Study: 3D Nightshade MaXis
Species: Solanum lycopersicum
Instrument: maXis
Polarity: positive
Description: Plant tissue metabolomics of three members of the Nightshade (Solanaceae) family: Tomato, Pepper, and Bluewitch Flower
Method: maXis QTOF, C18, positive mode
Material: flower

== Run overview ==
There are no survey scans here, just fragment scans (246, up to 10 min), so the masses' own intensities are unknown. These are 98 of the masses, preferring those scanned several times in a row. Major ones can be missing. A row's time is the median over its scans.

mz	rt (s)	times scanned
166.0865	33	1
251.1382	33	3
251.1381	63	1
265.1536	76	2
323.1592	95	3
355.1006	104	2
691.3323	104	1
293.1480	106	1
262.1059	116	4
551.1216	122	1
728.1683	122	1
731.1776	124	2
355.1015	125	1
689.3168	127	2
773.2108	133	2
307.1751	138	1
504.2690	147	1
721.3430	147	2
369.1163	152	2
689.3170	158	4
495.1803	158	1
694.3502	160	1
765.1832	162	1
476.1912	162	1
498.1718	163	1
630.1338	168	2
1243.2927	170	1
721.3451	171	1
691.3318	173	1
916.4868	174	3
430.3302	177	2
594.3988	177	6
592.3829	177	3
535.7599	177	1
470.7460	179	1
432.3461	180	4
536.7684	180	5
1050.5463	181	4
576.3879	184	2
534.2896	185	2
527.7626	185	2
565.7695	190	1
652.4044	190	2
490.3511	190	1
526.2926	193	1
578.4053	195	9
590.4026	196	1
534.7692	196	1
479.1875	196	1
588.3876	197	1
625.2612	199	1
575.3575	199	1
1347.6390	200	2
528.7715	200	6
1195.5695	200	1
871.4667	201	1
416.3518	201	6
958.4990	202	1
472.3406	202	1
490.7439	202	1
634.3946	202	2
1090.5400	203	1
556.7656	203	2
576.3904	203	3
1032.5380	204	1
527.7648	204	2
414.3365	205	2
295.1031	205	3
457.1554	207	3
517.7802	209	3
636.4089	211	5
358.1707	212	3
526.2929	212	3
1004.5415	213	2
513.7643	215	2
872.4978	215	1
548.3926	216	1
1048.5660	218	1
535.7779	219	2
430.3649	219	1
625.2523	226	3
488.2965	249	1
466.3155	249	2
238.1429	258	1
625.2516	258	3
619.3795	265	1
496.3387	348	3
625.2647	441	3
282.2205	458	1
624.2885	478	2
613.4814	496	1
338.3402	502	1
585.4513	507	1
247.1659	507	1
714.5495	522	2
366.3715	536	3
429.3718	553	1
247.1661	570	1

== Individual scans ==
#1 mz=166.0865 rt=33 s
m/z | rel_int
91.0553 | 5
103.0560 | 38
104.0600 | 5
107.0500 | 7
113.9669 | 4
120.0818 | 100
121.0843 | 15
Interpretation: Best structure, with high confidence: Phenylalanine, NC(Cc1ccccc1)C(=O)O (C9H11NO2, [M+H]+). Estimated probability 0.93. Class: Carboxylic acids and derivatives.
Chance of each structure for C9H11NO2 [M+H]+:
Phenylalanine, NC(Cc1ccccc1)C(=O)O 0.93
not listed 0.07
Peaks:
91.0553 C7H7+ benzyl/tropylium
107.0500 C7H7O+ (C2H5NO lost)
120.0818 C8H10N+ phenylalanine immonium

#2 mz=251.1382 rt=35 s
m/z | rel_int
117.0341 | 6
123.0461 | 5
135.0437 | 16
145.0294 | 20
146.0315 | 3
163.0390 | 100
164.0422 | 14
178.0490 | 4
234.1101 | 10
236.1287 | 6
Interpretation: Likely Caffeoyl putrescin, NCCCCNC(=O)C=Cc1ccc(O)c(O)c1 (C13H18N2O3, [M+H]+). Estimated probability 0.87. Class: Cinnamic acids and derivatives.
Chance of each structure for C13H18N2O3 [M+H]+:
Caffeoyl putrescin, NCCCCNC(=O)C=Cc1ccc(O)c(O)c1 0.87
not listed 0.13
Peaks:
117.0341 C8H5O+
135.0437 C8H7O2+
163.0390 C9H7O3+ caffeoyl acylium

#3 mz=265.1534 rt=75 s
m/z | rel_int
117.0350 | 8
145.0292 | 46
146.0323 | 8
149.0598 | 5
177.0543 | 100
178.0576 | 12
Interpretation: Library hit: Feruloylputrescine; C14H20N2O3; [M+H]+; COc1cc(C=CC(=O)NCCCCN)ccc1O.
Peaks:
145.0292 C9H5O2+
149.0598 C9H9O2+
177.0543 C10H9O3+ feruloyl acylium

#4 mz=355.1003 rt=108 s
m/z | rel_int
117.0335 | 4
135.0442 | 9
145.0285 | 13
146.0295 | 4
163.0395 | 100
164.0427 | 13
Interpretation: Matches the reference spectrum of Chlorogenic Acid. Formula C16H18O9, ion [M+H]+, structure O=C(C=Cc1ccc(O)c(O)c1)OC1CC(O)(C(=O)O)CC(O)C1O. Could also be Cryptochlorogenic acid (O=C(C=Cc1ccc(O)c(O)c1)OC1C(O)CC(O)(C(=O)O)CC1O).
Peaks:
117.0335 C8H5O+
135.0442 C8H7O2+
145.0285 C9H5O2+
163.0395 C9H7O3+

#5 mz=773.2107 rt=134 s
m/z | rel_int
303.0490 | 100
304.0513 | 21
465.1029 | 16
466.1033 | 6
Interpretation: [M+H]+ of C33H40O21; a weak lead is CC1OC(OCC2OC(Oc3cc(O)c4c(=O)c(OC5OC(CO)C(O)C(O)C5O)c(-c5ccc(O)c(O)c5)oc4c3)C(O)C(O)C2O)C(O)C(O)C1O or something close to it. Estimated probability 0.53. Class: Flavonoids.
Peaks:
303.0490 C15H11O7+
465.1029 C21H21O12+

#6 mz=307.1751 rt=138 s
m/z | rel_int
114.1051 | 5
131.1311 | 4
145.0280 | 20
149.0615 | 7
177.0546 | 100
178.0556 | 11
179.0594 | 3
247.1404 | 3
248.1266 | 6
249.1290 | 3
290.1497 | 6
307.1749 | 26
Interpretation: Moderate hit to Feruloyl agmatine, c1cc(O)c(OC)cc1C=CC(=O)NCCCCN=C(N)N; C15H22N4O3 as [M+H]+. The formula is firmer than the structure.
Peaks:
145.0280 C9H5O2+
177.0546 C10H9O3+
290.1497 C15H20N3O3+ (NH3 lost)
307.1749 C15H23N4O3+ (precursor)

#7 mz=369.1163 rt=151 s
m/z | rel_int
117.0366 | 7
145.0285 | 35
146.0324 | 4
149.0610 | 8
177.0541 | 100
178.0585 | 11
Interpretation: [M+H]+ of C17H20O9; best candidate, uncertain: 3-O-Feruloylquinic acid, COc1cc(C=CC(=O)OC2CC(O)(C(=O)O)CC(O)C2O)ccc1O. Estimated probability 0.68. Class: Organooxygen compounds.
Chance of each structure for C17H20O9 [M+H]+:
3-O-Feruloylquinic acid, COc1cc(C=CC(=O)OC2CC(O)(C(=O)O)CC(O)C2O)ccc1O 0.68
COc1ccc(C=CC(=O)OC2CC(O)(C(=O)O)CC(O)C2O)cc1O 0.08
4-Feruloylquinic acid, COc1cc(C=CC(=O)OC2C(O)CC(O)(C(=O)O)CC2O)ccc1O 0.04
not listed 0.20
Peaks:
145.0285 C9H5O2+
149.0610 C9H9O2+
177.0541 C10H9O3+

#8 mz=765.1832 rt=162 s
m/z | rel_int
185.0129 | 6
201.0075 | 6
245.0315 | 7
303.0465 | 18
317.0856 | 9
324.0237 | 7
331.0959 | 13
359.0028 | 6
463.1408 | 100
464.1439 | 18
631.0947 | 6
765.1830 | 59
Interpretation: quercetin 3-(2G-xylosylrutinoside), CC1OC(OCC2OC(Oc3c(-c4ccc(O)c(O)c4)oc4cc(O)cc(O)c4c3=O)C(OC3OCC(O)C(O)C3O)C(O)C2O)C(O)C(O)C1O or a close isomer (C32H38O20, [M+Na]+). Estimated probability 0.96. Class: Flavonoids.
Chance of each structure for C32H38O20 [M+Na]+:
quercetin 3-(2G-xylosylrutinoside), CC1OC(OCC2OC(Oc3c(-c4ccc(O)c(O)c4)oc4cc(O)cc(O)c4c3=O)C(OC3OCC(O)C(O)C3O)C(O)C2O)C(O)C(O)C1O 0.08
CC1OC(OCC2OC(Oc3c(-c4ccc(O)c(O)c4)oc4cc(O)cc(O)c4c3=O)C(OC3OCC(O)(CO)C3O)C(O)C2O)C(O)C(O)C1O 0.07
Helicianeoide B, CC1OC(Oc2c(-c3ccc(O)c(O)c3)oc3cc(O)cc(O)c3c2=O)C(OC2OC(COC3OCC(O)C(O)C3O)C(O)C(O)C2O)C(O)C1O 0.04
CC1OC(OCC2OC(Oc3c(-c4ccc(O)c(O)c4)oc4cc(O)cc(O)c4c3=O)C(O)C(OC3OCC(O)C(O)C3O)C2O)C(O)C(O)C1O 0.03
not listed 0.78
Peaks:
245.0315 C9H9O8+
631.0947 C26H24NaO17+
765.1830 C32H38NaO20+ (precursor)

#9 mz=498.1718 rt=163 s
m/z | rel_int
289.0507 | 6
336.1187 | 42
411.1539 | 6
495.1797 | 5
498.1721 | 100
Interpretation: [M+Na]+ of C24H29NO9; a weak lead is COc1cc(C=CC(=O)NCCc2ccc(O)cc2)ccc1OC1OC(CO)C(O)C(O)C1O or something close to it. Estimated probability 0.51. Class: Organooxygen compounds. This scan alone may not settle the call.
Chance of each structure for C24H29NO9 [M+Na]+:
COc1cc(C=CC(=O)NCCc2ccc(O)cc2)ccc1OC1OC(CO)C(O)C(O)C1O 0.06
COc1cc2c(cc1OC1OC(CO)C(O)C(O)C1O)CCN1C(=O)C=C3C=CC(OC)CC321 0.05
not listed 0.89

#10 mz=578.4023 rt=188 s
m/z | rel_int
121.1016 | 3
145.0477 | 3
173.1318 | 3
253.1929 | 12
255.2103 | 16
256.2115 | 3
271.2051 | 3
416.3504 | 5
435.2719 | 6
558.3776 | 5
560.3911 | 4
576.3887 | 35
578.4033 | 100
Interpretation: Likely formula C33H55NO7 ([M+H]+, ion C33H56NO7+).

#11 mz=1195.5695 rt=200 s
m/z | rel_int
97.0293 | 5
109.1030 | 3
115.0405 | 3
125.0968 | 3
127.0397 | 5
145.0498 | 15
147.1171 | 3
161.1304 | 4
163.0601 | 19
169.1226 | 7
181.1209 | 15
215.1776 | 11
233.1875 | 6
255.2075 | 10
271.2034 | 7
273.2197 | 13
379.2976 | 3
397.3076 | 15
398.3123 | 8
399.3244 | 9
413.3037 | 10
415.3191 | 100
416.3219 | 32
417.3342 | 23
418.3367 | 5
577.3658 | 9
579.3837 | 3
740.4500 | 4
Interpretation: [M+H-H2O]+ of C56H92O28; a weak lead is CC(CCC1(O)OC2CC3C4CC=C5CC(OC6OC(CO)C(OC7OC(CO)C(O)C(OC8OCC(O)C(O)C8O)C7OC7OC(CO)C(O)C(O)C7O)C(O)C6O)CCC5(C)C4CCC3(C)C2C1C)COC1OC(CO)C(O)C(O)C1O or something close to it. Estimated probability 0.52. Class: Steroids and steroid derivatives.
Peaks:
97.0293 C5H5O2+
127.0397 C6H7O3+
145.0498 C6H9O4+
163.0601 C6H11O5+
169.1226 C10H17O2+
273.2197 C19H29O+
397.3076 C27H41O2+
399.3244 C27H43O2+
413.3037 C27H41O3+
415.3191 C27H43O3+
417.3342 C27H45O3+

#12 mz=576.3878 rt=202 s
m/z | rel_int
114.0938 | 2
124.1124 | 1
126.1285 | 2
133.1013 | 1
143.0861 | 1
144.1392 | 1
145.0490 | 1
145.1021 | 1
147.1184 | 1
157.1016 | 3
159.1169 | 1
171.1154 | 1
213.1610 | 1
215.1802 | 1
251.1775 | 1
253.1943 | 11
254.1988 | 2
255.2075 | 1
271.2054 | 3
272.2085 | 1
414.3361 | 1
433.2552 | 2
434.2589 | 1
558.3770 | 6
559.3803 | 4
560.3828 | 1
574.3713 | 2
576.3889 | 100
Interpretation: [M+H]+ of C33H53NO7; a weak lead is 3beta-{O-glucopyranosyloxy}-22alphaN-spirosol-5-ene, CC1CCC2(NC1)OC1CC3C4CC=C5CC(OC6OC(CO)C(O)C(O)C6O)CCC5(C)C4CCC3(C)C1C2C or something close to it. Estimated probability 0.55. Class: Steroids and steroid derivatives.
Peaks:
124.1124 C8H14N+
126.1285 C8H16N+
133.1013 C10H13+
143.0861 C11H11+
144.1392 C8H18NO+
145.0490 C6H9O4+
145.1021 C11H13+
157.1016 C12H13+
159.1169 C12H15+
215.1802 C16H23+
253.1943 C19H25+
271.2054 C19H27O+
414.3361 C27H44NO2+
558.3770 C33H52NO6+ (H2O lost)
576.3889 C33H54NO7+ (precursor)

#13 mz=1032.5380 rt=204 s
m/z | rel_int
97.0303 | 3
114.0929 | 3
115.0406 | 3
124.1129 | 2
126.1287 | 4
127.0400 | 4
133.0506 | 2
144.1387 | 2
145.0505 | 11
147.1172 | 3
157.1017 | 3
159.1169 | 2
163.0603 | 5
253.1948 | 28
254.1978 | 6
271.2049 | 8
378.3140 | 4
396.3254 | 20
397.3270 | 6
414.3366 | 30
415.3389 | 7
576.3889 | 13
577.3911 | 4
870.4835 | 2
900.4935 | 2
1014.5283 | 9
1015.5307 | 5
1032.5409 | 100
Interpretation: Likely Dehydrotomatine, CC1CCC2(NC1)OC1CC3C4CC=C5CC(OC6OC(CO)C(OC7OC(CO)C(O)C(OC8OCC(O)C(O)C8O)C7OC7OC(CO)C(O)C(O)C7O)C(O)C6O)CCC5(C)C4CCC3(C)C1C2C or a close isomer (C50H81NO21, [M+H]+). Estimated probability 0.76. Class: Steroids and steroid derivatives.
Chance of each structure for C50H81NO21 [M+H]+:
Dehydrotomatine, CC1CCC2(NC1)OC1CC3C4CC=C5CC(OC6OC(CO)C(OC7OC(CO)C(O)C(OC8OCC(O)C(O)C8O)C7OC7OC(CO)C(O)C(O)C7O)C(O)C6O)CCC5(C)C4CCC3(C)C1C2C 0.44
not listed 0.56
Peaks:
124.1129 C8H14N+
126.1287 C8H16N+
127.0400 C6H7O3+
133.0506 C5H9O4+
144.1387 C8H18NO+
145.0505 C6H9O4+
147.1172 C11H15+
157.1017 C12H13+
159.1169 C12H15+
163.0603 C6H11O5+
253.1948 C19H25+
271.2049 C19H27O+
378.3140 C27H40N+
396.3254 C27H42NO+
414.3366 C27H44NO2+
576.3889 C33H54NO7+
870.4835 C44H72NO16+
900.4935 C45H74NO17+
1014.5283 C50H80NO20+ (H2O lost)
1032.5409 C50H82NO21+ (precursor)

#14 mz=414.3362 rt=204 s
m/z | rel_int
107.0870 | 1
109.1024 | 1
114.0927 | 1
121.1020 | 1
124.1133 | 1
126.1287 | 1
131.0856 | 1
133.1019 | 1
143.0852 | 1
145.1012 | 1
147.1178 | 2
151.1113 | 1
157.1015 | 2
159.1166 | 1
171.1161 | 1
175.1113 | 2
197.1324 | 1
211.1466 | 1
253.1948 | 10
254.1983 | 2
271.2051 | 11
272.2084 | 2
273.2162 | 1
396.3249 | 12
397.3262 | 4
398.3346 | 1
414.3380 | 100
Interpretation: C27H43NO2, seen as [M+H]+. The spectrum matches Solasodine, CC1CCC2(NC1)OC1CC3C4CC=C5CC(O)CCC5(C)C4CCC3(C)C1C2C (MSI level 2). Belongs to Lipids and lipid-like molecules / Steroids and steroid derivatives.
Peaks:
126.1287 C8H16N+
147.1178 C11H15+
157.1015 C12H13+
159.1166 C12H15+
171.1161 C13H15+
175.1113 C12H15O+
197.1324 C15H17+
211.1466 C16H19+
253.1948 C19H25+
271.2051 C19H27O+
396.3249 C27H42NO+ (H2O lost)
414.3380 C27H44NO2+ (precursor)

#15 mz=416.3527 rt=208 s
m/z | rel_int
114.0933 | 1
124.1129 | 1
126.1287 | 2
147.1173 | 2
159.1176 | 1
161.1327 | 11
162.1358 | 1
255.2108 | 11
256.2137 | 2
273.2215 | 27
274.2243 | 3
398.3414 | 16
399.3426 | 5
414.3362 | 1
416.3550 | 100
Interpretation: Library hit: Tomatidine; C27H45NO2; [M+H]+; C1CC2CC(O)CCC2(C)C2CCC3(C)C(CC4OC5(CCC(C)CN5)C(C)C43)C12.
Peaks:
124.1129 C8H14N+
126.1287 C8H16N+
147.1173 C11H15+
159.1176 C12H15+
161.1327 C12H17+
255.2108 C19H27+
273.2215 C19H29O+
398.3414 C27H44NO+ (H2O lost)
416.3550 C27H46NO2+ (precursor)

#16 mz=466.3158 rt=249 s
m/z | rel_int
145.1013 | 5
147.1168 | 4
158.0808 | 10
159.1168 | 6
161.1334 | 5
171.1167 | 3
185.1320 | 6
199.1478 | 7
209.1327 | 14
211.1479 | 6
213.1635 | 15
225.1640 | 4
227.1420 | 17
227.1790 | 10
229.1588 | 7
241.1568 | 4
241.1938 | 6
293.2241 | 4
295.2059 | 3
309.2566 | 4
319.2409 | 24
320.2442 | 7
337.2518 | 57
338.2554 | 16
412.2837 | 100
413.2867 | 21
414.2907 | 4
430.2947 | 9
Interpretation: Formula C26H43NO6, ion [M+H]+. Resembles glycocholic acid (CC(CCC(=O)NCC(=O)O)C1CCC2C3C(O)CC4CC(O)CCC4(C)C3CC(O)C12C) but not peak for peak; possibly an isomer. Alternative with the same formula: glycohyocholic acid (CC(CCC(=O)NCC(=O)O)C1CCC2C3C(O)C(O)C4CC(O)CCC4(C)C3CCC12C). Compound class: Lipids and lipid-like molecules / Steroids and steroid derivatives.
Peaks:
158.0808 C7H12NO3+
159.1168 C12H15+
171.1167 C13H15+
185.1320 C14H17+
199.1478 C15H19+
209.1327 C16H17+
211.1479 C16H19+
213.1635 C16H21+
225.1640 C17H21+
227.1420 C16H19O+
227.1790 C17H23+
229.1588 C16H21O+
241.1938 C18H25+
319.2409 C24H31+
337.2518 C24H33O+
412.2837 C26H38NO3+ (3 H2O lost)
430.2947 C26H40NO4+ (2 H2O lost)

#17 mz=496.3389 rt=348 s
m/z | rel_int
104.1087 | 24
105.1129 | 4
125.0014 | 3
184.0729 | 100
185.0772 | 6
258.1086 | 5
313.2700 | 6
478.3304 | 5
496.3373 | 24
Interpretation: LPC 16:0, C24H50NO7P, [M+H]+ (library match). The spectrum gives chain length, not branching or attachment site. Compound class: lysophosphatidylcholine.
Peaks:
184.0729 C5H15NO4P+
258.1086 C8H21NO6P+
478.3304 C24H49NO6P+ (H2O lost)
496.3373 C24H51NO7P+ (precursor)

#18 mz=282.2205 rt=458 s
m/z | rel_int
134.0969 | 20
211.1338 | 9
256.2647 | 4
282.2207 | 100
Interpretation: Likely DBDPA, CC(C)(C)c1ccc(Nc2ccc(C(C)(C)C)cc2)cc1 or a close isomer (C20H27N, [M+H]+). Estimated probability 0.73. Class: Benzene and substituted derivatives. This scan alone may not settle the call.
Chance of each structure for C20H27N [M+H]+:
DBDPA, CC(C)(C)c1ccc(Nc2ccc(C(C)(C)C)cc2)cc1 0.47
N-phenyl-4-(2,4,4-trimethylpentan-2-yl)aniline, CC(C)(C)CC(C)(C)c1ccc(Nc2ccccc2)cc1 0.22
not listed 0.31
Peaks:
134.0969 C9H12N+
282.2207 C20H28N+ (precursor)

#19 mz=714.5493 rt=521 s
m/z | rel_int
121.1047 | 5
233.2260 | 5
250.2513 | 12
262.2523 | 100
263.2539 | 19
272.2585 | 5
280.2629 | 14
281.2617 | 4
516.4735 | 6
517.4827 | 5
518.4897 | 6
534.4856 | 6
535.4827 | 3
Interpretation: Tentatively the lipid HexCer 34:2;O3 (C40H75NO9, [M+H]+). Estimated probability 0.52.
Peaks:
233.2260 C17H29+
250.2513 C17H32N+
262.2523 C18H32N+
272.2585 C16H34NO2+
280.2629 C18H34NO+
517.4827 C31H65O5+
518.4897 C34H64NO2+
534.4856 C34H64NO3+

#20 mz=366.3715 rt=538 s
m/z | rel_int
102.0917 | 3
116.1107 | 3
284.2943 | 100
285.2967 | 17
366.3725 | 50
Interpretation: Likely N-cyclohexyloctadecanamide, CCCCCCCCCCCCCCCCCC(=O)NC1CCCCC1 or a close isomer (C24H47NO, [M+H]+). Estimated probability 0.78. Class: Fatty Acyls.
Peaks:
284.2943 C18H38NO+ (C6H10 lost)
366.3725 C24H48NO+ (precursor)

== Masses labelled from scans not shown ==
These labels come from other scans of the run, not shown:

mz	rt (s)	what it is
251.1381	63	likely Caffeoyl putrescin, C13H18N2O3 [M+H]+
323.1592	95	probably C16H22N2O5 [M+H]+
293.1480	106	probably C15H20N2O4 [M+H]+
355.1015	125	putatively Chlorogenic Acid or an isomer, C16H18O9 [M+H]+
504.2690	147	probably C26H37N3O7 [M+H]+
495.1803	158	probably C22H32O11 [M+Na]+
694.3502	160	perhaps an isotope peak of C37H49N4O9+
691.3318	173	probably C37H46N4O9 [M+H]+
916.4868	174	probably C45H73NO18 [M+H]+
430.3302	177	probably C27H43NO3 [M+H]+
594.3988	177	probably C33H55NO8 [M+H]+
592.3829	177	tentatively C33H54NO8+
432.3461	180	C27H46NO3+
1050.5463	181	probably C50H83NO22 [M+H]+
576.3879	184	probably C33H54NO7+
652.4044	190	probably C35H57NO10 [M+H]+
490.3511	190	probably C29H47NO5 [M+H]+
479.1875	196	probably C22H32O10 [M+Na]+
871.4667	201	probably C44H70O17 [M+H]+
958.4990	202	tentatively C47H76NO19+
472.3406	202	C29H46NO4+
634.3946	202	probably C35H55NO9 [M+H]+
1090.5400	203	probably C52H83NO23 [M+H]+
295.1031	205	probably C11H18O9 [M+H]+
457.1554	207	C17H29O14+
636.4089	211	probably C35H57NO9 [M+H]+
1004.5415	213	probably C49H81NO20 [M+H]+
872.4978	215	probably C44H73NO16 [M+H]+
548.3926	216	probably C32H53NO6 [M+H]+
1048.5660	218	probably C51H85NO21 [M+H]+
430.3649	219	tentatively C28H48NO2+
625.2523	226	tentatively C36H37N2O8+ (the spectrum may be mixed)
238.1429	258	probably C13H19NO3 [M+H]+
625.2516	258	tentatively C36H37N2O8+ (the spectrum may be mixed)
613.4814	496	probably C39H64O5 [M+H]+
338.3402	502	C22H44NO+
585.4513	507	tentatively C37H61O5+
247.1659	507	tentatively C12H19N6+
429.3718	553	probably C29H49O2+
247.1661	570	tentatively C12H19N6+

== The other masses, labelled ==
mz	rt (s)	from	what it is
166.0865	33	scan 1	Phenylalanine, C9H11NO2 [M+H]+
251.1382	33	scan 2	likely Caffeoyl putrescin, C13H18N2O3 [M+H]+
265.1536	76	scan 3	putatively Feruloylputrescine, C14H20N2O3 [M+H]+
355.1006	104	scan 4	putatively Chlorogenic Acid or an isomer, C16H18O9 [M+H]+
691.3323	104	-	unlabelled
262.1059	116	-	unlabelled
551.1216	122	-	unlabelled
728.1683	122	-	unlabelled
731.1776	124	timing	probably [2M+Na]+ of the molecule that gives 355.1015 (putatively Chlorogenic Acid or an isomer)
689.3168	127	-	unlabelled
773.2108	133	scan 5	tentatively CC1OC(OCC2OC(Oc3cc(O)c4c(=O)c(OC5OC(CO)C(O)C(O)C5O)c(-c5ccc(O)c(O)c5)oc4c3)C(O)C(O)C2O)C(O)C(O)C1O or an isomer, C33H40O21 [M+H]+
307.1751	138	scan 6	tentatively Feruloyl agmatine or an isomer, C15H22N4O3 [M+H]+
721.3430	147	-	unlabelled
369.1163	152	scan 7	tentatively 3-O-Feruloylquinic acid, C17H20O9 [M+H]+
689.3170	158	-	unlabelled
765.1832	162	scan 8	quercetin 3-(2G-xylosylrutinoside) or an isomer, C32H38O20 [M+Na]+
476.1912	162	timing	probably [M+H]+ of the molecule that gives 498.1718 (C24H29NO9)
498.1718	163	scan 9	tentatively COc1cc(C=CC(=O)NCCc2ccc(O)cc2)ccc1OC1OC(CO)C(O)C(O)C1O or an isomer, C24H29NO9 [M+Na]+
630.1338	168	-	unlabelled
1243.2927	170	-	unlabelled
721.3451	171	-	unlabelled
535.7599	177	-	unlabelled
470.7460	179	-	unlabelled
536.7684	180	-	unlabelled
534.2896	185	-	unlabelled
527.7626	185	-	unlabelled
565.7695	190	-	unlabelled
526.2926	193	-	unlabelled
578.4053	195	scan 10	probably C33H55NO7 [M+H]+
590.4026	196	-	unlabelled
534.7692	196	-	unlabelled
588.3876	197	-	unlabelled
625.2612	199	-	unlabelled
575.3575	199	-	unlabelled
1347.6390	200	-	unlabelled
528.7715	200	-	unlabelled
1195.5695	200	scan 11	tentatively CC(CCC1(O)OC2CC3C4CC=C5CC(OC6OC(CO)C(OC7OC(CO)C(O)C(OC8OCC(O)C(O)C8O)C7OC7OC(CO)C(O)C(O)C7O)C(O)C6O)CCC5(C)C4CCC3(C)C2C1C)COC1OC(CO)C(O)C(O)C1O or an isomer, C56H92O28 [M+H-H2O]+
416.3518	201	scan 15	putatively Tomatidine, C27H45NO2 [M+H]+
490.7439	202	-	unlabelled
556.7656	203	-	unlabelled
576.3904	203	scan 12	tentatively 3beta-{O-glucopyranosyloxy}-22alphaN-spirosol-5-ene or an isomer, C33H53NO7 [M+H]+
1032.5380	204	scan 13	likely Dehydrotomatine or an isomer, C50H81NO21 [M+H]+
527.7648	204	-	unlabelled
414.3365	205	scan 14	putatively Solasodine, C27H43NO2 [M+H]+
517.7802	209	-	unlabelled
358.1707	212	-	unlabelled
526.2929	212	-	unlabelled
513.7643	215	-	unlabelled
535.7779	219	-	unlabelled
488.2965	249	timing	probably [M+Na]+ of the molecule that gives 466.3155 (tentatively glycocholic acid or an isomer)
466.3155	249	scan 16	tentatively glycocholic acid or an isomer, C26H43NO6 [M+H]+
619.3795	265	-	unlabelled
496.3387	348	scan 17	putatively LPC 16:0, C24H50NO7P [M+H]+
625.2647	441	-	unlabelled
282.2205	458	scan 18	likely DBDPA or an isomer, C20H27N [M+H]+, usually a lab contaminant
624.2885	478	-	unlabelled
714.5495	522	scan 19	tentatively HexCer 34:2;O3, C40H75NO9 [M+H]+
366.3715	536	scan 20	likely N-cyclohexyloctadecanamide or an isomer, C24H47NO [M+H]+, usually a lab contaminant

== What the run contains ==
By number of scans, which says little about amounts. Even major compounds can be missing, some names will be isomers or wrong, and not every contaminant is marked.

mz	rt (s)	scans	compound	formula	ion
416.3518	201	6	putatively Tomatidine	C27H45NO2	[M+H]+
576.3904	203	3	tentatively 3beta-{O-glucopyranosyloxy}-22alphaN-spirosol-5-ene or an isomer	C33H53NO7	[M+H]+
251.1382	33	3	likely Caffeoyl putrescin	C13H18N2O3	[M+H]+
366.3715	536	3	likely N-cyclohexyloctadecanamide or an isomer, usually a lab contaminant	C24H47NO	[M+H]+
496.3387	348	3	putatively LPC 16:0	C24H50NO7P	[M+H]+
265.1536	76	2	putatively Feruloylputrescine	C14H20N2O3	[M+H]+
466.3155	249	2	tentatively glycocholic acid or an isomer	C26H43NO6	[M+H]+
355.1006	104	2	putatively Chlorogenic Acid or an isomer	C16H18O9	[M+H]+
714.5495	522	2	tentatively HexCer 34:2;O3	C40H75NO9	[M+H]+
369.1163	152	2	tentatively 3-O-Feruloylquinic acid	C17H20O9	[M+H]+
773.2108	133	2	tentatively CC1OC(OCC2OC(Oc3cc(O)c4c(=O)c(OC5OC(CO)C(O)C(O)C5O)c(-c5ccc(O)c(O)c5)oc4c3)C(O)C(O)C2O)C(O)C(O)C1O or an isomer	C33H40O21	[M+H]+
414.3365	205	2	putatively Solasodine	C27H43NO2	[M+H]+
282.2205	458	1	likely DBDPA or an isomer, usually a lab contaminant	C20H27N	[M+H]+
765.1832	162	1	quercetin 3-(2G-xylosylrutinoside) or an isomer	C32H38O20	[M+Na]+
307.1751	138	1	tentatively Feruloyl agmatine or an isomer	C15H22N4O3	[M+H]+
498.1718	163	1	tentatively COc1cc(C=CC(=O)NCCc2ccc(O)cc2)ccc1OC1OC(CO)C(O)C(O)C1O or an isomer	C24H29NO9	[M+Na]+
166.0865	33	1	Phenylalanine	C9H11NO2	[M+H]+
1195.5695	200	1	tentatively CC(CCC1(O)OC2CC3C4CC=C5CC(OC6OC(CO)C(OC7OC(CO)C(O)C(OC8OCC(O)C(O)C8O)C7OC7OC(CO)C(O)C(O)C7O)C(O)C6O)CCC5(C)C4CCC3(C)C2C1C)COC1OC(CO)C(O)C(O)C1O or an isomer	C56H92O28	[M+H-H2O]+
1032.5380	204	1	likely Dehydrotomatine or an isomer	C50H81NO21	[M+H]+